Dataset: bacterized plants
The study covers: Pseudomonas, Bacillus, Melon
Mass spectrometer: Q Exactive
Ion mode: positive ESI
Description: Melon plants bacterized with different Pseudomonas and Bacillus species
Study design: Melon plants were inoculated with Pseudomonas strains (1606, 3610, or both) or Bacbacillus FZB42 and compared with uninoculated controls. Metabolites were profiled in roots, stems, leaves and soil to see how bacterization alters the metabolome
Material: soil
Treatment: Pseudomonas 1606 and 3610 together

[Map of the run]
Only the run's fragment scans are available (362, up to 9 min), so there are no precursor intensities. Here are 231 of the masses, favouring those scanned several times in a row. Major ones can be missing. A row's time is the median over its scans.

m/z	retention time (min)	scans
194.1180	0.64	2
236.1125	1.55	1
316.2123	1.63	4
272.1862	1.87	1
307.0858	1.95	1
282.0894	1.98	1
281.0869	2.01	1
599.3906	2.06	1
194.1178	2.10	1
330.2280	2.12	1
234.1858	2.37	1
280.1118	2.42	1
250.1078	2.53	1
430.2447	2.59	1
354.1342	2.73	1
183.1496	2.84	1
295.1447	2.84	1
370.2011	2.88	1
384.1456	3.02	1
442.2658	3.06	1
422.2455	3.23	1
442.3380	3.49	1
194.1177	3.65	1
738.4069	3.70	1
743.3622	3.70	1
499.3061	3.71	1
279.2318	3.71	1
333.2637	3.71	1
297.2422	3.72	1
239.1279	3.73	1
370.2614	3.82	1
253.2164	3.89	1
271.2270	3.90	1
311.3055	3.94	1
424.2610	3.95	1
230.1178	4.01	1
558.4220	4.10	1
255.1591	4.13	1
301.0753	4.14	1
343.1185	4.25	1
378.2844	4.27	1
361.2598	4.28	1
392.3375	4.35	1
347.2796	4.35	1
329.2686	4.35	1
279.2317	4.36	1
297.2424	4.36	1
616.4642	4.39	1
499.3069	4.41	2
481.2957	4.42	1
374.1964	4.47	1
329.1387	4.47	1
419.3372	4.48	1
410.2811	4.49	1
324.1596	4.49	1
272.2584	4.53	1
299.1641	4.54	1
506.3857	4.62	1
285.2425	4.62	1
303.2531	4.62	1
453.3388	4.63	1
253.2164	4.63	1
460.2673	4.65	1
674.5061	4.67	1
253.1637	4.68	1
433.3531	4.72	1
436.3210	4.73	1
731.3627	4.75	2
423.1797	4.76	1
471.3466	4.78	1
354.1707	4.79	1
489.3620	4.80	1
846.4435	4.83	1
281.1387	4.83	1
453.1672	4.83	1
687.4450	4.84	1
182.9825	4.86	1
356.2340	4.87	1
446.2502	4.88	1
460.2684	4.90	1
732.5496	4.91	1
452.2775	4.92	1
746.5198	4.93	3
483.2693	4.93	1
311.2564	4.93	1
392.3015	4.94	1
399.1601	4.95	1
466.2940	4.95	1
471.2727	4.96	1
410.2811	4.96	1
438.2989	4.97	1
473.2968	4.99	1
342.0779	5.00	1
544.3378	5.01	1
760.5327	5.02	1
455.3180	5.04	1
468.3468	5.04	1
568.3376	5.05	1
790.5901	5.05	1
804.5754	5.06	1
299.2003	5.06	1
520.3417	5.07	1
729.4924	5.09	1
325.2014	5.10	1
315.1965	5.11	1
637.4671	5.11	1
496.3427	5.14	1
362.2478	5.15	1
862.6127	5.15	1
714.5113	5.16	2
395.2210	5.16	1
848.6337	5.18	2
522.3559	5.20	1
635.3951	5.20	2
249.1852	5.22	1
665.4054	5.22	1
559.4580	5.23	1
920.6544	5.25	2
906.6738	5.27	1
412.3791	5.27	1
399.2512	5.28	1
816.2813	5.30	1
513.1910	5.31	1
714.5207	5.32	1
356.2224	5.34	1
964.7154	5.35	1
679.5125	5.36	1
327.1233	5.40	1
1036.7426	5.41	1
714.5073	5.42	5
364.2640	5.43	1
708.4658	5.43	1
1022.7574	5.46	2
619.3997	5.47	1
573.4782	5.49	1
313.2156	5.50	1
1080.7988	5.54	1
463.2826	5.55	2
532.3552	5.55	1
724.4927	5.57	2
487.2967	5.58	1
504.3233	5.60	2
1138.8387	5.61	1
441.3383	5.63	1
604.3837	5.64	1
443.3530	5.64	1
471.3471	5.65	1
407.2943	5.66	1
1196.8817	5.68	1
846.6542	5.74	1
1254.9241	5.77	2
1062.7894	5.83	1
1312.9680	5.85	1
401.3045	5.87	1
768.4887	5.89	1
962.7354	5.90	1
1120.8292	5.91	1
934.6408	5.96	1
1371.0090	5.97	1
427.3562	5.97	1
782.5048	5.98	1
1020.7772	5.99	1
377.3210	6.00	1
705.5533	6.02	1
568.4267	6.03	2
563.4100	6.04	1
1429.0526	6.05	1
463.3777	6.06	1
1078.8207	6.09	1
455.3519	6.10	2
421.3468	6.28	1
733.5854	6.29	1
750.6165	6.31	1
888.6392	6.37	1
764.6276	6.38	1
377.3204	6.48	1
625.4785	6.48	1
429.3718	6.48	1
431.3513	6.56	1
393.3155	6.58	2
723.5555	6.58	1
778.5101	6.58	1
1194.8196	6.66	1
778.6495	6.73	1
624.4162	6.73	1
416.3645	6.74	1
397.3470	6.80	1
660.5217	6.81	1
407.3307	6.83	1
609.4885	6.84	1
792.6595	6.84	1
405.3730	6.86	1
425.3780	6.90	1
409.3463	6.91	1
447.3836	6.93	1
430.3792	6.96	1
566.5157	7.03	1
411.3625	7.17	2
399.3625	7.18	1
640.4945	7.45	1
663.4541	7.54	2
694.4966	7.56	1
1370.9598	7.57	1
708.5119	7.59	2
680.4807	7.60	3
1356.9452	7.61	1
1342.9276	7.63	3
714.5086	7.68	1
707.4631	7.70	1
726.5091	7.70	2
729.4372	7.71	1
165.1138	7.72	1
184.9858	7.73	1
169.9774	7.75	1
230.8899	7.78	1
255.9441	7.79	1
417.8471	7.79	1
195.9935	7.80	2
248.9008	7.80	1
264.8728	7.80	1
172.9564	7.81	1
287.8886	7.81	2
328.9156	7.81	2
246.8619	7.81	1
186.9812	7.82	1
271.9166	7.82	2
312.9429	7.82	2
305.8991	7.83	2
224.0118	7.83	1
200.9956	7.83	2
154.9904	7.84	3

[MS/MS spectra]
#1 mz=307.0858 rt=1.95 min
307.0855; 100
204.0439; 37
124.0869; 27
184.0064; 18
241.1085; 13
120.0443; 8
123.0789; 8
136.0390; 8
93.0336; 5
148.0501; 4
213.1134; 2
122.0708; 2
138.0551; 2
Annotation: [M+H]+ of C13H14N4O3S, probably Cc1cc(C)nc(NS(=O)(=O)c2ccc(NC=O)cc2)n1. Estimated probability 0.73.
Assigned peaks:
m/z 93.0336 C6H5O+
m/z 120.0443 C7H6NO+
m/z 122.0708 C6H8N3+
m/z 123.0789 C6H9N3+•
m/z 124.0869 C6H10N3+
m/z 136.0390 C7H6NO2+
m/z 138.0551 C7H8NO2+
m/z 148.0501 C7H6N3O+
m/z 184.0064 C7H6NO3S+
m/z 204.0439 C6H10N3O3S+
m/z 213.1134 C12H13N4+ (CH2O3S lost)
m/z 241.1085 C13H13N4O+ (H2O2S lost)
m/z 307.0855 C13H15N4O3S+ (precursor)
Candidates for C13H14N4O3S [M+H]+, with the chance of each:
Cc1cc(C)nc(NS(=O)(=O)c2ccc(NC=O)cc2)n1: 73%
not listed: 27%

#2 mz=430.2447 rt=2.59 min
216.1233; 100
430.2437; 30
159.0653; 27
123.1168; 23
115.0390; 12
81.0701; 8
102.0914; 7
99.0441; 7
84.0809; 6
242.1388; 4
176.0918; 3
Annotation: [M+H]+ of C21H35NO8, probably COC(=O)CCC(=O)OCCN1C(C)(C)CC(OC(=O)CCC(=O)OC)CC1(C)C. Estimated probability 0.78.
Assigned peaks:
m/z 81.0701 C6H9+
m/z 84.0809 C5H10N+ tetrahydropyridinium (piperidine type)
m/z 99.0441 C5H7O2+
m/z 102.0914 C5H12NO+
m/z 115.0390 C5H7O3+
m/z 123.1168 C9H15+
m/z 159.0653 C7H11O4+
m/z 216.1233 C10H18NO4+
m/z 430.2437 C21H36NO8+ (precursor)
Candidates for C21H35NO8 [M+H]+, with the chance of each:
COC(=O)CCC(=O)OCCN1C(C)(C)CC(OC(=O)CCC(=O)OC)CC1(C)C: 78%
not listed: 22%

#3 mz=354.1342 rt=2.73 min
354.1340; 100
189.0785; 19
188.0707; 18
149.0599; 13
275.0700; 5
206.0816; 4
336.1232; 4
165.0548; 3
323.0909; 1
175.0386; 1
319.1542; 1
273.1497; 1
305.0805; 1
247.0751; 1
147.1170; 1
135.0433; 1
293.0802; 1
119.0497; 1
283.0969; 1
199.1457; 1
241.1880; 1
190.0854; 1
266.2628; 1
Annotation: Level 2: Protopine | C20H19NO5 | [M+H]+ | c12cc3c(cc1CCN(C)Cc1c(ccc4c1OCO4)CC2=O)OCO3 Ambiguous: 3-methyl-8,10,20,22-tetraoxa-3-azapentacyclo[15.7.0.0,.0,.0,]tetracosa-1(17),5,7(11),12,18,23-hexaen-14-one (CN1Cc2cc3c(cc2CCC(=O)c2cc4c(cc2C1)OCO4)OCO3) fits too.
Assigned peaks:
m/z 135.0433 C8H7O2+
m/z 149.0599 C9H9O2+
m/z 165.0548 C9H9O3+
m/z 175.0386 C10H7O3+
m/z 188.0707 C11H10NO2+
m/z 189.0785 C11H11NO2+•
m/z 190.0854 C11H12NO2+
m/z 206.0816 C11H12NO3+
m/z 247.0751 C17H11O2+
m/z 275.0700 C18H11O3+
m/z 293.0802 C18H13O4+ (C2H7NO lost)
m/z 305.0805 C19H13O4+
m/z 323.0909 C19H15O5+ (CH5N lost)
m/z 336.1232 C20H18NO4+ (H2O lost)
m/z 354.1340 C20H20NO5+ (precursor)

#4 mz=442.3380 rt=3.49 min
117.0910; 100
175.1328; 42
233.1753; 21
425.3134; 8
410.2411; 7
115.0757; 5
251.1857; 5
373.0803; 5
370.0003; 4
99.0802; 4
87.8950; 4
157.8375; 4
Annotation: [M+NH4]+ of C21H44O8, probably PPG (7), CC(O)COC(C)COC(C)COC(C)COC(C)COC(C)COC(C)CO. Estimated probability 0.75.
Assigned peaks:
m/z 99.0802 C6H11O+
m/z 115.0757 C6H11O2+
m/z 117.0910 C6H13O2+
m/z 175.1328 C9H19O3+
m/z 233.1753 C12H25O4+
m/z 251.1857 C12H27O5+
m/z 425.3134 C21H45O8+ (NH3 lost)
Candidates for C21H44O8 [M+NH4]+, with the chance of each:
PPG (7), CC(O)COC(C)COC(C)COC(C)COC(C)COC(C)COC(C)CO: 75%
CC(O)COCC(C)OCC(C)OCC(C)OCC(C)OCC(C)OCC(C)O: 4%
not listed: 21%

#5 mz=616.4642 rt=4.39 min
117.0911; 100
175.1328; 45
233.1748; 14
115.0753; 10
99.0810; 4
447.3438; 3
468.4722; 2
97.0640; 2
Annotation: [M+NH4]+ of C30H62O11: PPG (10), CC(O)COC(C)COC(C)COC(C)COC(C)COC(C)COC(C)COC(C)COC(C)COC(C)CO, or an isomer much like it. Estimated probability 0.94. Likely class: Organooxygen compounds.
Assigned peaks:
m/z 99.0810 C6H11O+
m/z 115.0753 C6H11O2+
m/z 117.0911 C6H13O2+
m/z 175.1328 C9H19O3+
m/z 233.1748 C12H25O4+
Candidates for C30H62O11 [M+NH4]+, with the chance of each:
PPG (10), CC(O)COC(C)COC(C)COC(C)COC(C)COC(C)COC(C)COC(C)COC(C)COC(C)CO: 48%
CC(O)COC(C)COC(C)COC(C)COC(C)COCC(C)OCC(C)OCC(C)OCC(C)OCC(C)O: 10%
not listed: 42%

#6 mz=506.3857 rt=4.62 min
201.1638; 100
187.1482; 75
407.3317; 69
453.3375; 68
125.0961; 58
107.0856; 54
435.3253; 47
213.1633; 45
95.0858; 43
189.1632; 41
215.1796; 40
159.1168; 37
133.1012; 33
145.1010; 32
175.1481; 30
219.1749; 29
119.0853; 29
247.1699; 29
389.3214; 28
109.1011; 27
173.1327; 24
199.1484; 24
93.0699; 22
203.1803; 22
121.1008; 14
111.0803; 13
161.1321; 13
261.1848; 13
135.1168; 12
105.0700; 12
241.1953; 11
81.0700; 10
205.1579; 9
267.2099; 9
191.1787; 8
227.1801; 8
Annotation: [M+NH4]+ of C30H48O5; a weak lead is Asiatic Acid, CC1CCC2(C(=O)O)CCC3(C)C(=CCC4C5(C)CC(O)C(O)C(C)(CO)C5CCC43C)C2C1C or something close to it. Estimated probability 0.63.
Assigned peaks:
m/z 81.0700 C6H9+
m/z 93.0699 C7H9+
m/z 95.0858 C7H11+
m/z 105.0700 C8H9+
m/z 107.0856 C8H11+
m/z 109.1011 C8H13+
m/z 111.0803 C7H11O+
m/z 119.0853 C9H11+
m/z 121.1008 C9H13+
m/z 125.0961 C8H13O+
m/z 133.1012 C10H13+
m/z 135.1168 C10H15+
m/z 145.1010 C11H13+
m/z 159.1168 C12H15+
m/z 161.1321 C12H17+
m/z 173.1327 C13H17+
m/z 175.1481 C13H19+
m/z 187.1482 C14H19+
m/z 189.1632 C14H21+
m/z 191.1787 C14H23+
m/z 199.1484 C15H19+
m/z 201.1638 C15H21+
m/z 203.1803 C15H23+
m/z 205.1579 C14H21O+
m/z 213.1633 C16H21+
m/z 215.1796 C16H23+
m/z 219.1749 C15H23O+
m/z 227.1801 C17H23+
m/z 241.1953 C18H25+
m/z 247.1699 C16H23O2+
m/z 261.1848 C17H25O2+
m/z 267.2099 C20H27+
m/z 389.3214 C29H41+
m/z 407.3317 C29H43O+
m/z 435.3253 C30H43O2+
m/z 453.3375 C30H45O3+ (2 H2O + NH3 lost)
Candidates for C30H48O5 [M+NH4]+, with the chance of each:
Asiatic Acid, CC1CCC2(C(=O)O)CCC3(C)C(=CCC4C5(C)CC(O)C(O)C(C)(CO)C5CCC43C)C2C1C: 28%
bayogenin, CC1(C)CCC2(C(=O)O)CCC3(C)C(=CCC4C5(C)CC(O)C(O)C(C)(CO)C5CCC43C)C2C1: 12%
uncaric acid, CC1CCC2(C(=O)O)CCC3(C)C(=CCC4C5(C)CCC(O)C(C)(C)C5C(O)CC43C)C2C1(C)O: 9%
Uncargenin C, CC1(C)CCC2(C(=O)O)CCC3(C)C(=CCC4C5(C)CCC(O)C(C)(CO)C5C(O)CC43C)C2C1: 9%
arjunic acid, CC1(C)CCC2(C(=O)O)CCC3(C)C(=CCC4C5(C)CC(O)C(O)C(C)(C)C5CCC43C)C2C1O: 6%
not listed: 36%

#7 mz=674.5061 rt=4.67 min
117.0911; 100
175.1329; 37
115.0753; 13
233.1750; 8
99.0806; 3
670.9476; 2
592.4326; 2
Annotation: [M+NH4]+ of C33H68O12, probably PPG (11), CC(O)COC(C)COC(C)COC(C)COC(C)COC(C)COC(C)COC(C)COC(C)COC(C)COC(C)CO. Estimated probability 0.71. Likely class: Organooxygen compounds.
Assigned peaks:
m/z 115.0753 C6H11O2+
m/z 117.0911 C6H13O2+
m/z 175.1329 C9H19O3+
m/z 233.1750 C12H25O4+
Candidates for C33H68O12 [M+NH4]+, with the chance of each:
PPG (11), CC(O)COC(C)COC(C)COC(C)COC(C)COC(C)COC(C)COC(C)COC(C)COC(C)COC(C)CO: 71%
not listed: 29%

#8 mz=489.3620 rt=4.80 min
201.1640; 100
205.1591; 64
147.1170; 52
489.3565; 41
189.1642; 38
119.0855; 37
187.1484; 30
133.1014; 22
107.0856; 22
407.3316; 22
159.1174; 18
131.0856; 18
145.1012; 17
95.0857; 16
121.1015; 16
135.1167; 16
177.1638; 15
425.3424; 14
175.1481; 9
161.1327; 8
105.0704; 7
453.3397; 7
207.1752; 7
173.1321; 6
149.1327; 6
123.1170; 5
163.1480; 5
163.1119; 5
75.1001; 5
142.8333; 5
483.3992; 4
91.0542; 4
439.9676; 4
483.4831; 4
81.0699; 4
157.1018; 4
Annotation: [M+H]+ of C30H48O5: euscaphic acid, CC1CCC2(C(=O)O)CCC3(C)C(=CCC4C5(C)CC(O)C(O)C(C)(C)C5CCC43C)C2C1(C)O, or an isomer much like it. Estimated probability 0.91.
Assigned peaks:
m/z 91.0542 C7H7+
m/z 95.0857 C7H11+
m/z 105.0704 C8H9+
m/z 107.0856 C8H11+
m/z 119.0855 C9H11+
m/z 121.1015 C9H13+
m/z 123.1170 C9H15+
m/z 131.0856 C10H11+
m/z 133.1014 C10H13+
m/z 135.1167 C10H15+
m/z 145.1012 C11H13+
m/z 147.1170 C11H15+
m/z 149.1327 C11H17+
m/z 159.1174 C12H15+
m/z 161.1327 C12H17+
m/z 163.1119 C11H15O+
m/z 163.1480 C12H19+
m/z 173.1321 C13H17+
m/z 175.1481 C13H19+
m/z 177.1638 C13H21+
m/z 187.1484 C14H19+
m/z 189.1642 C14H21+
m/z 201.1640 C15H21+
m/z 205.1591 C14H21O+
m/z 207.1752 C14H23O+
m/z 407.3316 C29H43O+
m/z 425.3424 C29H45O2+ (CH2O2 + H2O lost)
m/z 489.3565 C30H49O5+ (precursor)
Candidates for C30H48O5 [M+H]+, with the chance of each:
euscaphic acid, CC1CCC2(C(=O)O)CCC3(C)C(=CCC4C5(C)CC(O)C(O)C(C)(C)C5CCC43C)C2C1(C)O: 48%
arjunic acid, CC1(C)CCC2(C(=O)O)CCC3(C)C(=CCC4C5(C)CC(O)C(O)C(C)(C)C5CCC43C)C2C1O: 7%
CC(C(=O)O)C1(O)CCC2C3=CCC4C5(C)CC(O)C(O)C(C)(C)C5CCC4(C)C3(C)CCC21C: 4%
CC1(C)CCC2(C(=O)O)CCC3(C)C(=CCC4C5(C)CC(O)C(O)C(C)(C)C5CCC43C)C2(O)C1: 4%
not listed: 37%

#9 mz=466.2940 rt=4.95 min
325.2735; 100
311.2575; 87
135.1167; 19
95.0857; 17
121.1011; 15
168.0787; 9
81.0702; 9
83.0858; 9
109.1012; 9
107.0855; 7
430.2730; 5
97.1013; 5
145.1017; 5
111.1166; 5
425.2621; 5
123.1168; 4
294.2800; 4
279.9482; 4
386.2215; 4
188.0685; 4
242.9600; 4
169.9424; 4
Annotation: Level 3: LPE 17:1 | C22H44NO7P | [M+H]+. Double-bond position and branching are not determined.
Assigned peaks:
m/z 81.0702 C6H9+
m/z 83.0858 C6H11+
m/z 95.0857 C7H11+
m/z 97.1013 C7H13+
m/z 107.0855 C8H11+
m/z 109.1012 C8H13+
m/z 111.1166 C8H15+
m/z 121.1011 C9H13+
m/z 123.1168 C9H15+
m/z 135.1167 C10H15+
m/z 145.1017 C11H13+
m/z 168.0787 C5H15NO3P+
m/z 188.0685 C4H15NO5P+
m/z 294.2800 C19H36NO+
m/z 311.2575 C19H35O3+
m/z 325.2735 C20H37O3+
m/z 430.2730 C22H41NO5P+ (2 H2O lost)

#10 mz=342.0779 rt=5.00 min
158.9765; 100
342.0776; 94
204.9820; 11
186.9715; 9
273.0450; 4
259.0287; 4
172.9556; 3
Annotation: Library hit: Propiconazole; C15H17Cl2N3O2; [M+H]+; CCCC1COC(Cn2cncn2)(c2ccc(Cl)cc2Cl)O1.
Assigned peaks:
m/z 158.9765 C7H5Cl2+
m/z 172.9556 C7H3Cl2O+
m/z 186.9715 C8H5Cl2O+
m/z 204.9820 C8H7Cl2O2+
m/z 259.0287 C12H13Cl2O2+ (C3H5N3 lost)
m/z 273.0450 C13H15Cl2O2+ (C2H3N3 lost)
m/z 342.0776 C15H18Cl2N3O2+ (precursor)

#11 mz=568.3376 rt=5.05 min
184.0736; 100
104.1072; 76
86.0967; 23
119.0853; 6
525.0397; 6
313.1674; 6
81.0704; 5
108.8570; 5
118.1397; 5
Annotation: lysophosphatidylcholine; LPC 22:6; C30H50NO7P; [M+H]+.
Assigned peaks:
m/z 81.0704 C6H9+
m/z 86.0967 C5H12N+
m/z 104.1072 C5H14NO+
m/z 119.0853 C9H11+
m/z 184.0736 C5H15NO4P+

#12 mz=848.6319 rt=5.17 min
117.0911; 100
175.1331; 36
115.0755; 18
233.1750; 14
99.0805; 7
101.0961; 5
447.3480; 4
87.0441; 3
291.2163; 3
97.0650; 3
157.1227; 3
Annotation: [M+NH4]+ of C42H86O15, probably CC(O)COC(C)COC(C)COC(C)COC(C)COC(C)COC(C)COC(C)COC(C)COC(C)COC(C)COC(C)COC(C)COC(C)CO. Estimated probability 0.78. Likely class: Organooxygen compounds.
Assigned peaks:
m/z 99.0805 C6H11O+
m/z 101.0961 C6H13O+
m/z 115.0755 C6H11O2+
m/z 117.0911 C6H13O2+
m/z 175.1331 C9H19O3+
m/z 233.1750 C12H25O4+
Candidates for C42H86O15 [M+NH4]+, with the chance of each:
CC(O)COC(C)COC(C)COC(C)COC(C)COC(C)COC(C)COC(C)COC(C)COC(C)COC(C)COC(C)COC(C)COC(C)CO: 78%
not listed: 22%

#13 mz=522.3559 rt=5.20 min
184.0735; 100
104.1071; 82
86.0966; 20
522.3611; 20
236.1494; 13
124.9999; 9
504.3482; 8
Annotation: Lipid: LPC 18:1 (C26H52NO7P, [M+H]+).
Assigned peaks:
m/z 86.0966 C5H12N+
m/z 104.1071 C5H14NO+
m/z 124.9999 C2H6O4P+
m/z 184.0735 C5H15NO4P+
m/z 504.3482 C26H51NO6P+ (H2O lost)
m/z 522.3611 C26H53NO7P+ (precursor)

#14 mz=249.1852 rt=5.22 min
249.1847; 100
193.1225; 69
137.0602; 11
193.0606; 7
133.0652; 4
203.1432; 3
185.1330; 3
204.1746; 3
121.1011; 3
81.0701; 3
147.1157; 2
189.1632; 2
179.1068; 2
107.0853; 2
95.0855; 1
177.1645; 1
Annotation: Tentatively 3',5'-Bis(tert-butyl)-4'-hydroxyacetophenone, CC(=O)c1cc(C(C)(C)C)c(O)c(C(C)(C)C)c1 (C16H24O2, [M+H]+). Estimated probability 0.56.
Assigned peaks:
m/z 121.1011 C9H13+
m/z 133.0652 C9H9O+
m/z 137.0602 C8H9O2+
m/z 185.1330 C14H17+
m/z 193.1225 C12H17O2+ (C4H8 lost)
m/z 203.1432 C14H19O+ (C2H6O lost)
m/z 249.1847 C16H25O2+ (precursor)
Candidates for C16H24O2 [M+H]+, with the chance of each:
3',5'-Bis(tert-butyl)-4'-hydroxyacetophenone, CC(=O)c1cc(C(C)(C)C)c(O)c(C(C)(C)C)c1: 56%
2,5-bis(3-methylbutyl)cyclohexa-2,5-diene-1,4-dione, CC(C)CCC1=CC(=O)C(CCC(C)C)=CC1=O: 5%
1-(3,5-dibutyl-4-hydroxyphenyl)ethanone, CCCCc1cc(C(C)=O)cc(CCCC)c1O: 3%
not listed: 36%

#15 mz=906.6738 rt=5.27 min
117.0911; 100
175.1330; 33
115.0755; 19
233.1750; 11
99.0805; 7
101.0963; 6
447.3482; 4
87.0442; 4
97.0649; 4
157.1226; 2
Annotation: [M+NH4]+ of C45H92O16, probably CC(O)COC(C)COC(C)COC(C)COC(C)COC(C)COC(C)COC(C)COC(C)COC(C)COC(C)COC(C)COC(C)COC(C)COC(C)CO. Estimated probability 0.77.
Assigned peaks:
m/z 99.0805 C6H11O+
m/z 101.0963 C6H13O+
m/z 115.0755 C6H11O2+
m/z 117.0911 C6H13O2+
m/z 175.1330 C9H19O3+
m/z 233.1750 C12H25O4+
m/z 447.3482 C28H47O4+
Candidates for C45H92O16 [M+NH4]+, with the chance of each:
CC(O)COC(C)COC(C)COC(C)COC(C)COC(C)COC(C)COC(C)COC(C)COC(C)COC(C)COC(C)COC(C)COC(C)COC(C)CO: 77%
not listed: 23%

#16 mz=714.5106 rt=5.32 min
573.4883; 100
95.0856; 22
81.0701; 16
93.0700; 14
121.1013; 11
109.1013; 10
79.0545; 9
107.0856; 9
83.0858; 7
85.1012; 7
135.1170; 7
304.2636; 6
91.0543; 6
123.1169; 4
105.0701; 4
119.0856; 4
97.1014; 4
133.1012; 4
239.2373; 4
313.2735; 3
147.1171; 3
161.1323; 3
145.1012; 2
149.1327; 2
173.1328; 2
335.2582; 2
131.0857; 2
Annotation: phosphatidylethanolamine; PE 34:3; C39H72NO8P; [M+H]+.
Assigned peaks:
m/z 79.0545 C6H7+
m/z 81.0701 C6H9+
m/z 83.0858 C6H11+
m/z 85.1012 C6H13+
m/z 91.0543 C7H7+
m/z 93.0700 C7H9+
m/z 95.0856 C7H11+
m/z 97.1014 C7H13+
m/z 105.0701 C8H9+
m/z 107.0856 C8H11+
m/z 109.1013 C8H13+
m/z 119.0856 C9H11+
m/z 121.1013 C9H13+
m/z 123.1169 C9H15+
m/z 135.1170 C10H15+
m/z 304.2636 C20H34NO+
m/z 573.4883 C37H65O4+

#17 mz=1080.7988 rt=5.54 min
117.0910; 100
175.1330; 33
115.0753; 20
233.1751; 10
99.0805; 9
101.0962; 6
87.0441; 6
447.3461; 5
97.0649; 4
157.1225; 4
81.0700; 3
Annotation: Tentatively CC(O)COC(C)COC(C)COC(C)COC(C)COC(C)COC(C)COC(C)COC(C)COC(C)COC(C)COC(C)COC(C)COC(C)COC(C)COC(C)COC(C)COC(C)CO (C54H110O19, [M+NH4]+). Estimated probability 0.64.
Assigned peaks:
m/z 87.0441 C4H7O2+
m/z 97.0649 C6H9O+
m/z 99.0805 C6H11O+
m/z 101.0962 C6H13O+
m/z 115.0753 C6H11O2+
m/z 117.0910 C6H13O2+
m/z 157.1225 C9H17O2+
m/z 175.1330 C9H19O3+
m/z 233.1751 C12H25O4+
m/z 447.3461 C28H47O4+
Candidates for C54H110O19 [M+NH4]+, with the chance of each:
CC(O)COC(C)COC(C)COC(C)COC(C)COC(C)COC(C)COC(C)COC(C)COC(C)COC(C)COC(C)COC(C)COC(C)COC(C)COC(C)COC(C)COC(C)CO: 64%
not listed: 36%

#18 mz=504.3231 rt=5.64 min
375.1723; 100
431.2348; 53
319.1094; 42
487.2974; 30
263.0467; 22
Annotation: Tentatively CC(C)(C)c1cc2c(c(C(C)(C)C)c1)OP(=O)(O)Oc1c(cc(C(C)(C)C)cc1C(C)(C)C)C2 (C29H43O4P, [M+NH4]+). Estimated probability 0.63.
Assigned peaks:
m/z 263.0467 C13H12O4P+
m/z 319.1094 C17H20O4P+
m/z 375.1723 C21H28O4P+
m/z 431.2348 C25H36O4P+ (C4H11N lost)
m/z 487.2974 C29H44O4P+ (NH3 lost)
Candidates for C29H43O4P [M+NH4]+, with the chance of each:
CC(C)(C)c1cc2c(c(C(C)(C)C)c1)OP(=O)(O)Oc1c(cc(C(C)(C)C)cc1C(C)(C)C)C2: 63%
not listed: 37%

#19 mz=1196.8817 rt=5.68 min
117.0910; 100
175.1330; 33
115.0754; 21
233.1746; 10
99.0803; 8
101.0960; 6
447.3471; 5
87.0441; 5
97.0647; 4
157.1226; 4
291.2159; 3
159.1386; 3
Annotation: Tentatively CC(O)COC(C)COC(C)COC(C)COC(C)COC(C)COC(C)COC(C)COC(C)COC(C)COC(C)COC(C)COC(C)COC(C)COC(C)COC(C)COC(C)COC(C)COC(C)COC(C)CO (C60H122O21, [M+NH4]+). Estimated probability 0.66.
Assigned peaks:
m/z 87.0441 C4H7O2+
m/z 97.0647 C6H9O+
m/z 99.0803 C6H11O+
m/z 101.0960 C6H13O+
m/z 115.0754 C6H11O2+
m/z 117.0910 C6H13O2+
m/z 175.1330 C9H19O3+
m/z 233.1746 C12H25O4+
m/z 447.3471 C28H47O4+
Candidates for C60H122O21 [M+NH4]+, with the chance of each:
CC(O)COC(C)COC(C)COC(C)COC(C)COC(C)COC(C)COC(C)COC(C)COC(C)COC(C)COC(C)COC(C)COC(C)COC(C)COC(C)COC(C)COC(C)COC(C)COC(C)CO: 66%
not listed: 34%

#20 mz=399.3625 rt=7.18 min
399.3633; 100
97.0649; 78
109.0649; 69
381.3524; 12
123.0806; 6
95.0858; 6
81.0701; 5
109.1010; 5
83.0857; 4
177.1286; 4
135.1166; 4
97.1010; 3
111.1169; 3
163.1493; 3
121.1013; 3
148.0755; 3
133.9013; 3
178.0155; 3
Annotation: Tentatively campest-4-en-3-one, CC(C)C(C)CCC(C)C1CCC2C3CCC4=CC(=O)CCC4(C)C3CCC12C (C28H46O, [M+H]+). Estimated probability 0.68.
Assigned peaks:
m/z 81.0701 C6H9+
m/z 83.0857 C6H11+
m/z 95.0858 C7H11+
m/z 97.0649 C6H9O+
m/z 97.1010 C7H13+
m/z 109.0649 C7H9O+
m/z 109.1010 C8H13+
m/z 123.0806 C8H11O+
m/z 135.1166 C10H15+
m/z 177.1286 C12H17O+
m/z 381.3524 C28H45+ (H2O lost)
m/z 399.3633 C28H47O+ (precursor)
Candidates for C28H46O [M+H]+, with the chance of each:
campest-4-en-3-one, CC(C)C(C)CCC(C)C1CCC2C3CCC4=CC(=O)CCC4(C)C3CCC12C: 68%
CCC(C)CCCC(C)C1CCC2C3CCC4=CC(=O)CCC4(C)C3CCC12C: 3%
not listed: 29%

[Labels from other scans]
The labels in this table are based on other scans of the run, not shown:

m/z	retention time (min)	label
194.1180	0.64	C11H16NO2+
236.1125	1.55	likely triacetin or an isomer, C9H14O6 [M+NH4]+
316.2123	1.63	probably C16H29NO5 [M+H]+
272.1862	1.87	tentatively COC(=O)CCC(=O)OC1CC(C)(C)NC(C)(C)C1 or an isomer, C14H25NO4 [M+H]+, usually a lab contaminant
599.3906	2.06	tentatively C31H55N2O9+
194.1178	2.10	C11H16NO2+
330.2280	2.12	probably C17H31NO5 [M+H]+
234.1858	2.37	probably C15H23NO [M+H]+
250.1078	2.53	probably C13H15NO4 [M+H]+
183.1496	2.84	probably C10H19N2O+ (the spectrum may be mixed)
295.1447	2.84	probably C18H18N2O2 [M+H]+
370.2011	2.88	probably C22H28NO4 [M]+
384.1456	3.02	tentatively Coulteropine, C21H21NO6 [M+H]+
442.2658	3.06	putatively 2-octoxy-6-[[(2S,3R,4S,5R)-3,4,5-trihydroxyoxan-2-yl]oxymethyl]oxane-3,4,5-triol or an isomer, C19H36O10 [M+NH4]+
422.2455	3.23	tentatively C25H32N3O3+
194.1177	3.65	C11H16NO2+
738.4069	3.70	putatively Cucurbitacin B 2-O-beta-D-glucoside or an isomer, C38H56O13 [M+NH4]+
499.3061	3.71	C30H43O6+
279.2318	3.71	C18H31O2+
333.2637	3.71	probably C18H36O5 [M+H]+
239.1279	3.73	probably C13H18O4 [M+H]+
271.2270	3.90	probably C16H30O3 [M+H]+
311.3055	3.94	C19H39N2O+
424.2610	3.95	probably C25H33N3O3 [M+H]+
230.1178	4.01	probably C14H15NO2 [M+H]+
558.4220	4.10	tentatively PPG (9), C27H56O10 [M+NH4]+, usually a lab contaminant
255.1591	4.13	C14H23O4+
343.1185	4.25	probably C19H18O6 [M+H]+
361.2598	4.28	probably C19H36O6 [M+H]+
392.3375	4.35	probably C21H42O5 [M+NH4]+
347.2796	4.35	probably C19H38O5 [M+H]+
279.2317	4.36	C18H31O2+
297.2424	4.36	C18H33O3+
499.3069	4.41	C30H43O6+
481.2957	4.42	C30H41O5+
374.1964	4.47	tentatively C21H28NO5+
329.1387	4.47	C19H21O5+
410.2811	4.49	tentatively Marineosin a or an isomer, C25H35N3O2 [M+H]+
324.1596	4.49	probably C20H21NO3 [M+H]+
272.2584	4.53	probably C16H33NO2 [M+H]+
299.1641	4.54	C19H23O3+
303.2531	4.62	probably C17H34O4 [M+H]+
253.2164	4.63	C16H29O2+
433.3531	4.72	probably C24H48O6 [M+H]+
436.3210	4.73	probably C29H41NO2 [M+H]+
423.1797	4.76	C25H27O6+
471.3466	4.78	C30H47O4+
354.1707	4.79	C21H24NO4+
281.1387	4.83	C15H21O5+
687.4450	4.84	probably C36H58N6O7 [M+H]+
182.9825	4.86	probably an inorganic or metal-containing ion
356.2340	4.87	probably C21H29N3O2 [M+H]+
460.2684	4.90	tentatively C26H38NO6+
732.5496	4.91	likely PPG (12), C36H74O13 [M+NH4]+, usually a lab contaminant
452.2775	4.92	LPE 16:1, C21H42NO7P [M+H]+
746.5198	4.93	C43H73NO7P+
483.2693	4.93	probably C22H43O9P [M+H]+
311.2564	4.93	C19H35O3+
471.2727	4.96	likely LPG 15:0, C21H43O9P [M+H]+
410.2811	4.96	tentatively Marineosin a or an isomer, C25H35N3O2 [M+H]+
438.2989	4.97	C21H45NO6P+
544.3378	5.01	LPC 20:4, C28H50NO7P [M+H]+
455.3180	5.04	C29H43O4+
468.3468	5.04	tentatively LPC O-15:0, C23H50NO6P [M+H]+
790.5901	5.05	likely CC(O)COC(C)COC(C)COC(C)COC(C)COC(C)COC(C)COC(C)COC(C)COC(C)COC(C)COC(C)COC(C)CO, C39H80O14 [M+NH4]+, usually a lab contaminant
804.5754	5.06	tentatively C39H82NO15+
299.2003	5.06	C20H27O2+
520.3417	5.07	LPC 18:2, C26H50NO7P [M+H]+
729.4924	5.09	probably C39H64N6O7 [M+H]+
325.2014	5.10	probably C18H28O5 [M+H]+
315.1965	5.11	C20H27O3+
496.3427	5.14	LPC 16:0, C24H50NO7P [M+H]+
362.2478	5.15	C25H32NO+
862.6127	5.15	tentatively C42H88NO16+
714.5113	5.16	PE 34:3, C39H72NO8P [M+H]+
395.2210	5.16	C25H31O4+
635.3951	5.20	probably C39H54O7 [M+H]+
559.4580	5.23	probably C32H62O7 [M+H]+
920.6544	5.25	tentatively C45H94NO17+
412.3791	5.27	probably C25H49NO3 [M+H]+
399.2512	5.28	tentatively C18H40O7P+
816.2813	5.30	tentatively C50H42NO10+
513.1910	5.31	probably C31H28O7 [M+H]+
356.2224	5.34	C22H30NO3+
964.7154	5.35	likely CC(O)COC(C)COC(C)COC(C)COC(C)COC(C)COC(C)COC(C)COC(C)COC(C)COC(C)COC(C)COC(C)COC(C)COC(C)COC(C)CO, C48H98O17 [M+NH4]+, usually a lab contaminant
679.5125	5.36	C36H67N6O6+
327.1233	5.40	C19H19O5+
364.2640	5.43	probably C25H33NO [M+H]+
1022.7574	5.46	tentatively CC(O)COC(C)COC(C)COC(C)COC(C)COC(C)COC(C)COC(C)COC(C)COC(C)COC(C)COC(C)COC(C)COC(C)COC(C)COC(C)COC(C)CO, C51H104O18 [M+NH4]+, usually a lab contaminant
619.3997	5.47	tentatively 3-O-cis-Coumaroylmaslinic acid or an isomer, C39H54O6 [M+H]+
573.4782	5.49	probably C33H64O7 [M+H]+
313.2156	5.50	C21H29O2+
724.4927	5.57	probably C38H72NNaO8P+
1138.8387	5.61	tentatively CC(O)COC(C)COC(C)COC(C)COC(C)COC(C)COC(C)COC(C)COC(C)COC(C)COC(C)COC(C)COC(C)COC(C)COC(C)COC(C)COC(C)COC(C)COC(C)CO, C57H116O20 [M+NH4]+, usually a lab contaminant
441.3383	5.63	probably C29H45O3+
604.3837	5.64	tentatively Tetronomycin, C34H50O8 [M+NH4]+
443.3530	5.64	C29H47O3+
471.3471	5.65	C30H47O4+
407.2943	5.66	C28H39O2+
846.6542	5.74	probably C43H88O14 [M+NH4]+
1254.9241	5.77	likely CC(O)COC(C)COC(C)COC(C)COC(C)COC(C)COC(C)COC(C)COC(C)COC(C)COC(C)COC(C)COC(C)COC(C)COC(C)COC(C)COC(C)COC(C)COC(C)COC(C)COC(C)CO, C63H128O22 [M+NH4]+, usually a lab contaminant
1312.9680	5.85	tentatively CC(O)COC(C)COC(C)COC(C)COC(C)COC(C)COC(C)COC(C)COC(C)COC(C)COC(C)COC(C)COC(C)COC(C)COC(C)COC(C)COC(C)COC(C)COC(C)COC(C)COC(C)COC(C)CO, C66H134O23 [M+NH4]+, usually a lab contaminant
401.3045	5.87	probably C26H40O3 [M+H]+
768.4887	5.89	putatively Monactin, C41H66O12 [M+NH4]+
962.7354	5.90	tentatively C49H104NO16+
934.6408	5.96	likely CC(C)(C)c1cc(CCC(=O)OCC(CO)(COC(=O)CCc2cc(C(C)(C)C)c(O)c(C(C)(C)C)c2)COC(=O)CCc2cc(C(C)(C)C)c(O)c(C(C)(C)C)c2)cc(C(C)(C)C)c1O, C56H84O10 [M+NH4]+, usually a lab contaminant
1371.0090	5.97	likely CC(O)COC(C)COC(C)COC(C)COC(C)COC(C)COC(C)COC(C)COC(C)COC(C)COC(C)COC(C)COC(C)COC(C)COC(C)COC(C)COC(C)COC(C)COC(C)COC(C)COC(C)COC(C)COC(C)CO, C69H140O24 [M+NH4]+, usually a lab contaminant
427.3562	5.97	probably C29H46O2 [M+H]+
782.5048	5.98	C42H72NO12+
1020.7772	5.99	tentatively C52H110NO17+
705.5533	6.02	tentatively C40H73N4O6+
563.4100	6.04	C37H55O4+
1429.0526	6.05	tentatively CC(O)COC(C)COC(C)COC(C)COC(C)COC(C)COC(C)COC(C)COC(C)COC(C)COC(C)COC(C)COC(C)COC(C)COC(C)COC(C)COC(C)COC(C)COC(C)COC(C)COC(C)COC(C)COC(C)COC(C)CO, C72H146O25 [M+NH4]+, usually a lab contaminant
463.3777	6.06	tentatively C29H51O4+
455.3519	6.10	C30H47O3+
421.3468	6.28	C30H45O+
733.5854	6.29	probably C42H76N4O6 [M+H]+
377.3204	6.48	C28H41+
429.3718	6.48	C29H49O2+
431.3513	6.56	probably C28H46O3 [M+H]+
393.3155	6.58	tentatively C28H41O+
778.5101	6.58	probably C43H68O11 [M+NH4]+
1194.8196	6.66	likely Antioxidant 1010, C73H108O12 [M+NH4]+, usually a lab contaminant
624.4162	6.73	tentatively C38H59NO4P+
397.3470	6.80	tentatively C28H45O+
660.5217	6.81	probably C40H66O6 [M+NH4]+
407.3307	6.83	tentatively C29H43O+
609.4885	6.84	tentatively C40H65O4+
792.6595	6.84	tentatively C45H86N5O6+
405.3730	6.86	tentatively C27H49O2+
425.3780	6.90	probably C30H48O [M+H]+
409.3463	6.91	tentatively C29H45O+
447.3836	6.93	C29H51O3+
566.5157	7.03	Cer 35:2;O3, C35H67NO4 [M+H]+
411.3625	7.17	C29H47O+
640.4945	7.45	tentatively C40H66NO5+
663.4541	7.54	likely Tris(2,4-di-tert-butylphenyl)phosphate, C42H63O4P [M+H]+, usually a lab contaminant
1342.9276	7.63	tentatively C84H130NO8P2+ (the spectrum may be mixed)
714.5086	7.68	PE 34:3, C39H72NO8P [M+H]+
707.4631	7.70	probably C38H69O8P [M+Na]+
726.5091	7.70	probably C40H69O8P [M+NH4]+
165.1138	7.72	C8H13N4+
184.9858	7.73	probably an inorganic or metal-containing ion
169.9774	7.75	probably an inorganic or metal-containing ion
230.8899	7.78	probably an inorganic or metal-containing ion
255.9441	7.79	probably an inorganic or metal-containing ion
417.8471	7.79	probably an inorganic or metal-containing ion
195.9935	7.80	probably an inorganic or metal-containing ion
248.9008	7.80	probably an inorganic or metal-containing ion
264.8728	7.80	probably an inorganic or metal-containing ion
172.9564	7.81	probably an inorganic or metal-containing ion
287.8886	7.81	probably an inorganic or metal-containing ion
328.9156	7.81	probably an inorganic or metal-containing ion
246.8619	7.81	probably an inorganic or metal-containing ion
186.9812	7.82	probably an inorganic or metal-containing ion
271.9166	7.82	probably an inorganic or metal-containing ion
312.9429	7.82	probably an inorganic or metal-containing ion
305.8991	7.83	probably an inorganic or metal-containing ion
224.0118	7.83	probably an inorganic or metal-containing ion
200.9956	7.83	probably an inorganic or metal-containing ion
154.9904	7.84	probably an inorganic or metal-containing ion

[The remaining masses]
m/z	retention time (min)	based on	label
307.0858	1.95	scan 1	likely Cc1cc(C)nc(NS(=O)(=O)c2ccc(NC=O)cc2)n1, C13H14N4O3S [M+H]+
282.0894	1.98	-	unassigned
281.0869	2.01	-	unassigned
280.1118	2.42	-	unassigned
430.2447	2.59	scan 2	likely COC(=O)CCC(=O)OCCN1C(C)(C)CC(OC(=O)CCC(=O)OC)CC1(C)C, C21H35NO8 [M+H]+, usually a lab contaminant
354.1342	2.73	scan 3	putatively Protopine or an isomer, C20H19NO5 [M+H]+
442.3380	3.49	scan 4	likely PPG (7), C21H44O8 [M+NH4]+, usually a lab contaminant
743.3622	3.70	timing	probably [M+Na]+ of the molecule that gives 738.4069 (putatively Cucurbitacin B 2-O-beta-D-glucoside or an isomer)
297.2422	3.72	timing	probably [M+H-2H2O]+ of the molecule that gives 333.2637 (C18H36O5)
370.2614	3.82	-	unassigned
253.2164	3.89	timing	probably [M+H-H2O]+ of the molecule that gives 271.2270 (C16H30O3)
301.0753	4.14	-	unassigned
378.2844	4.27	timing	probably [M+NH4]+ of the molecule that gives 361.2598 (C19H36O6)
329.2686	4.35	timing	probably [M+H-H2O]+ of the molecule that gives 347.2796 (C19H38O5)
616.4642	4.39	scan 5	PPG (10) or an isomer, C30H62O11 [M+NH4]+, usually a lab contaminant
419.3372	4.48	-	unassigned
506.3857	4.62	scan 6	tentatively Asiatic Acid or an isomer, C30H48O5 [M+NH4]+
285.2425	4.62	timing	probably [M+H-H2O]+ of the molecule that gives 303.2531 (C17H34O4)
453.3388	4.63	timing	probably [M+H-2H2O]+ of the molecule that gives 506.3857 (tentatively Asiatic Acid or an isomer)
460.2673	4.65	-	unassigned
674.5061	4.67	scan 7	likely PPG (11), C33H68O12 [M+NH4]+, usually a lab contaminant
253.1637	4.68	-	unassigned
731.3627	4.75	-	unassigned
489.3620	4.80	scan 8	euscaphic acid or an isomer, C30H48O5 [M+H]+
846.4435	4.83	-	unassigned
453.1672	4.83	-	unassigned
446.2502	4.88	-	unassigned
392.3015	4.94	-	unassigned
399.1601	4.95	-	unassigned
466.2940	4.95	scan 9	LPE 17:1, C22H44NO7P [M+H]+
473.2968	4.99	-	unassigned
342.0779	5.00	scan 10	putatively Propiconazole, C15H17Cl2N3O2 [M+H]+
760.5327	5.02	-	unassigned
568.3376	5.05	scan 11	LPC 22:6, C30H50NO7P [M+H]+
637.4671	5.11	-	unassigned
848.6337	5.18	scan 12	likely CC(O)COC(C)COC(C)COC(C)COC(C)COC(C)COC(C)COC(C)COC(C)COC(C)COC(C)COC(C)COC(C)COC(C)CO, C42H86O15 [M+NH4]+, usually a lab contaminant
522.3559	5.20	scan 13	LPC 18:1, C26H52NO7P [M+H]+
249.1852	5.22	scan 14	tentatively 3',5'-Bis(tert-butyl)-4'-hydroxyacetophenone, C16H24O2 [M+H]+, usually a lab contaminant
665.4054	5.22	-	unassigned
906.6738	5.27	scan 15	likely CC(O)COC(C)COC(C)COC(C)COC(C)COC(C)COC(C)COC(C)COC(C)COC(C)COC(C)COC(C)COC(C)COC(C)COC(C)CO, C45H92O16 [M+NH4]+, usually a lab contaminant
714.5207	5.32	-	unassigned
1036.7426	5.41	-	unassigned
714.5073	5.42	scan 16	PE 34:3, C39H72NO8P [M+H]+
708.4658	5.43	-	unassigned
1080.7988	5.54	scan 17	tentatively CC(O)COC(C)COC(C)COC(C)COC(C)COC(C)COC(C)COC(C)COC(C)COC(C)COC(C)COC(C)COC(C)COC(C)COC(C)COC(C)COC(C)COC(C)CO, C54H110O19 [M+NH4]+, usually a lab contaminant
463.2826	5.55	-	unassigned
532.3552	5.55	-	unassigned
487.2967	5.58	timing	probably [M+H]+ of the molecule that gives 504.3233 (C29H43O4P), usually a lab contaminant
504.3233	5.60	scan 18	tentatively CC(C)(C)c1cc2c(c(C(C)(C)C)c1)OP(=O)(O)Oc1c(cc(C(C)(C)C)cc1C(C)(C)C)C2, C29H43O4P [M+NH4]+, usually a lab contaminant
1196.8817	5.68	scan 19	tentatively CC(O)COC(C)COC(C)COC(C)COC(C)COC(C)COC(C)COC(C)COC(C)COC(C)COC(C)COC(C)COC(C)COC(C)COC(C)COC(C)COC(C)COC(C)COC(C)COC(C)CO, C60H122O21 [M+NH4]+, usually a lab contaminant
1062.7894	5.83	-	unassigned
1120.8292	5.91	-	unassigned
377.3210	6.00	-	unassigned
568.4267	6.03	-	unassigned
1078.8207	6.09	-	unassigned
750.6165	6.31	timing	probably [M+NH4]+ of the molecule that gives 733.5854 (C42H76N4O6)
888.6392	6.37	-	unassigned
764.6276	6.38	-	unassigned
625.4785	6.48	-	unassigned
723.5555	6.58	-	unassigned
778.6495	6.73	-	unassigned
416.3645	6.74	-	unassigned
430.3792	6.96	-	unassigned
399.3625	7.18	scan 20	tentatively campest-4-en-3-one, C28H46O [M+H]+
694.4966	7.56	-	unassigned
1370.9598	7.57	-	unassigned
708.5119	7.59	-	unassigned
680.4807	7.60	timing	probably [M+NH4]+ of the molecule that gives 663.4541 (likely Tris(2,4-di-tert-butylphenyl)phosphate), usually a lab contaminant
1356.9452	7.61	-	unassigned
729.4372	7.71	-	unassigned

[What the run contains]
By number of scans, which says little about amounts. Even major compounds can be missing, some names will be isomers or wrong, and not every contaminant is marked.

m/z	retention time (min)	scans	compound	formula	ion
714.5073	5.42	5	PE 34:3	C39H72NO8P	[M+H]+
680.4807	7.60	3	likely Tris(2,4-di-tert-butylphenyl)phosphate, usually a lab contaminant	C42H63O4P	probably [M+NH4]+
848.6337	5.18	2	likely CC(O)COC(C)COC(C)COC(C)COC(C)COC(C)COC(C)COC(C)COC(C)COC(C)COC(C)COC(C)COC(C)COC(C)CO, usually a lab contaminant	C42H86O15	[M+NH4]+
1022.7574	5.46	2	tentatively CC(O)COC(C)COC(C)COC(C)COC(C)COC(C)COC(C)COC(C)COC(C)COC(C)COC(C)COC(C)COC(C)COC(C)COC(C)COC(C)COC(C)CO, usually a lab contaminant	C51H104O18	[M+NH4]+
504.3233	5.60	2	tentatively CC(C)(C)c1cc2c(c(C(C)(C)C)c1)OP(=O)(O)Oc1c(cc(C(C)(C)C)cc1C(C)(C)C)C2, usually a lab contaminant	C29H43O4P	[M+NH4]+
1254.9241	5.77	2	likely CC(O)COC(C)COC(C)COC(C)COC(C)COC(C)COC(C)COC(C)COC(C)COC(C)COC(C)COC(C)COC(C)COC(C)COC(C)COC(C)COC(C)COC(C)COC(C)COC(C)COC(C)CO, usually a lab contaminant	C63H128O22	[M+NH4]+
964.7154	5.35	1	likely CC(O)COC(C)COC(C)COC(C)COC(C)COC(C)COC(C)COC(C)COC(C)COC(C)COC(C)COC(C)COC(C)COC(C)COC(C)COC(C)CO, usually a lab contaminant	C48H98O17	[M+NH4]+
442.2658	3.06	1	putatively 2-octoxy-6-[[(2S,3R,4S,5R)-3,4,5-trihydroxyoxan-2-yl]oxymethyl]oxane-3,4,5-triol or an isomer	C19H36O10	[M+NH4]+
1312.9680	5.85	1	tentatively CC(O)COC(C)COC(C)COC(C)COC(C)COC(C)COC(C)COC(C)COC(C)COC(C)COC(C)COC(C)COC(C)COC(C)COC(C)COC(C)COC(C)COC(C)COC(C)COC(C)COC(C)COC(C)CO, usually a lab contaminant	C66H134O23	[M+NH4]+
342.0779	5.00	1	putatively Propiconazole	C15H17Cl2N3O2	[M+H]+
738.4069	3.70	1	putatively Cucurbitacin B 2-O-beta-D-glucoside or an isomer	C38H56O13	[M+NH4]+
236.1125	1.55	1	likely triacetin or an isomer	C9H14O6	[M+NH4]+
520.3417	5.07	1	LPC 18:2	C26H50NO7P	[M+H]+
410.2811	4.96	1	tentatively Marineosin a or an isomer	C25H35N3O2	[M+H]+
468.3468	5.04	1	tentatively LPC O-15:0	C23H50NO6P	[M+H]+
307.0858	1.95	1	likely Cc1cc(C)nc(NS(=O)(=O)c2ccc(NC=O)cc2)n1	C13H14N4O3S	[M+H]+
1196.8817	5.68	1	tentatively CC(O)COC(C)COC(C)COC(C)COC(C)COC(C)COC(C)COC(C)COC(C)COC(C)COC(C)COC(C)COC(C)COC(C)COC(C)COC(C)COC(C)COC(C)COC(C)COC(C)CO, usually a lab contaminant	C60H122O21	[M+NH4]+
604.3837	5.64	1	tentatively Tetronomycin	C34H50O8	[M+NH4]+
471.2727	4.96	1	likely LPG 15:0	C21H43O9P	[M+H]+
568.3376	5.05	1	LPC 22:6	C30H50NO7P	[M+H]+
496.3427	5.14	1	LPC 16:0	C24H50NO7P	[M+H]+
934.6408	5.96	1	likely CC(C)(C)c1cc(CCC(=O)OCC(CO)(COC(=O)CCc2cc(C(C)(C)C)c(O)c(C(C)(C)C)c2)COC(=O)CCc2cc(C(C)(C)C)c(O)c(C(C)(C)C)c2)cc(C(C)(C)C)c1O, usually a lab contaminant	C56H84O10	[M+NH4]+
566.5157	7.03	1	Cer 35:2;O3	C35H67NO4	[M+H]+
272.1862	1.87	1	tentatively COC(=O)CCC(=O)OC1CC(C)(C)NC(C)(C)C1 or an isomer, usually a lab contaminant	C14H25NO4	[M+H]+
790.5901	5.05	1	likely CC(O)COC(C)COC(C)COC(C)COC(C)COC(C)COC(C)COC(C)COC(C)COC(C)COC(C)COC(C)COC(C)CO, usually a lab contaminant	C39H80O14	[M+NH4]+
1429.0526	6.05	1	tentatively CC(O)COC(C)COC(C)COC(C)COC(C)COC(C)COC(C)COC(C)COC(C)COC(C)COC(C)COC(C)COC(C)COC(C)COC(C)COC(C)COC(C)COC(C)COC(C)COC(C)COC(C)COC(C)COC(C)COC(C)CO, usually a lab contaminant	C72H146O25	[M+NH4]+
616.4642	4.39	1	PPG (10) or an isomer, usually a lab contaminant	C30H62O11	[M+NH4]+
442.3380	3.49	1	likely PPG (7), usually a lab contaminant	C21H44O8	[M+NH4]+
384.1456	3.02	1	tentatively Coulteropine	C21H21NO6	[M+H]+
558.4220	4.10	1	tentatively PPG (9), usually a lab contaminant	C27H56O10	[M+NH4]+
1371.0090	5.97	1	likely CC(O)COC(C)COC(C)COC(C)COC(C)COC(C)COC(C)COC(C)COC(C)COC(C)COC(C)COC(C)COC(C)COC(C)COC(C)COC(C)COC(C)COC(C)COC(C)COC(C)COC(C)COC(C)COC(C)CO, usually a lab contaminant	C69H140O24	[M+NH4]+
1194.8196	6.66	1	likely Antioxidant 1010, usually a lab contaminant	C73H108O12	[M+NH4]+
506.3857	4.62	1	tentatively Asiatic Acid or an isomer	C30H48O5	[M+NH4]+
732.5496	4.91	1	likely PPG (12), usually a lab contaminant	C36H74O13	[M+NH4]+
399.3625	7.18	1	tentatively campest-4-en-3-one	C28H46O	[M+H]+
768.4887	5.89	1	putatively Monactin	C41H66O12	[M+NH4]+
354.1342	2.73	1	putatively Protopine or an isomer	C20H19NO5	[M+H]+
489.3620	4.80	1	euscaphic acid or an isomer	C30H48O5	[M+H]+
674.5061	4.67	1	likely PPG (11), usually a lab contaminant	C33H68O12	[M+NH4]+
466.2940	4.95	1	LPE 17:1	C22H44NO7P	[M+H]+
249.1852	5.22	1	tentatively 3',5'-Bis(tert-butyl)-4'-hydroxyacetophenone, usually a lab contaminant	C16H24O2	[M+H]+
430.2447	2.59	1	likely COC(=O)CCC(=O)OCCN1C(C)(C)CC(OC(=O)CCC(=O)OC)CC1(C)C, usually a lab contaminant	C21H35NO8	[M+H]+
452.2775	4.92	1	LPE 16:1	C21H42NO7P	[M+H]+
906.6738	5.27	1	likely CC(O)COC(C)COC(C)COC(C)COC(C)COC(C)COC(C)COC(C)COC(C)COC(C)COC(C)COC(C)COC(C)COC(C)COC(C)CO, usually a lab contaminant	C45H92O16	[M+NH4]+
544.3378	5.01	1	LPC 20:4	C28H50NO7P	[M+H]+
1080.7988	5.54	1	tentatively CC(O)COC(C)COC(C)COC(C)COC(C)COC(C)COC(C)COC(C)COC(C)COC(C)COC(C)COC(C)COC(C)COC(C)COC(C)COC(C)COC(C)COC(C)CO, usually a lab contaminant	C54H110O19	[M+NH4]+
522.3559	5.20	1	LPC 18:1	C26H52NO7P	[M+H]+
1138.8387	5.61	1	tentatively CC(O)COC(C)COC(C)COC(C)COC(C)COC(C)COC(C)COC(C)COC(C)COC(C)COC(C)COC(C)COC(C)COC(C)COC(C)COC(C)COC(C)COC(C)COC(C)CO, usually a lab contaminant	C57H116O20	[M+NH4]+
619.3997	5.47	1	tentatively 3-O-cis-Coumaroylmaslinic acid or an isomer	C39H54O6	[M+H]+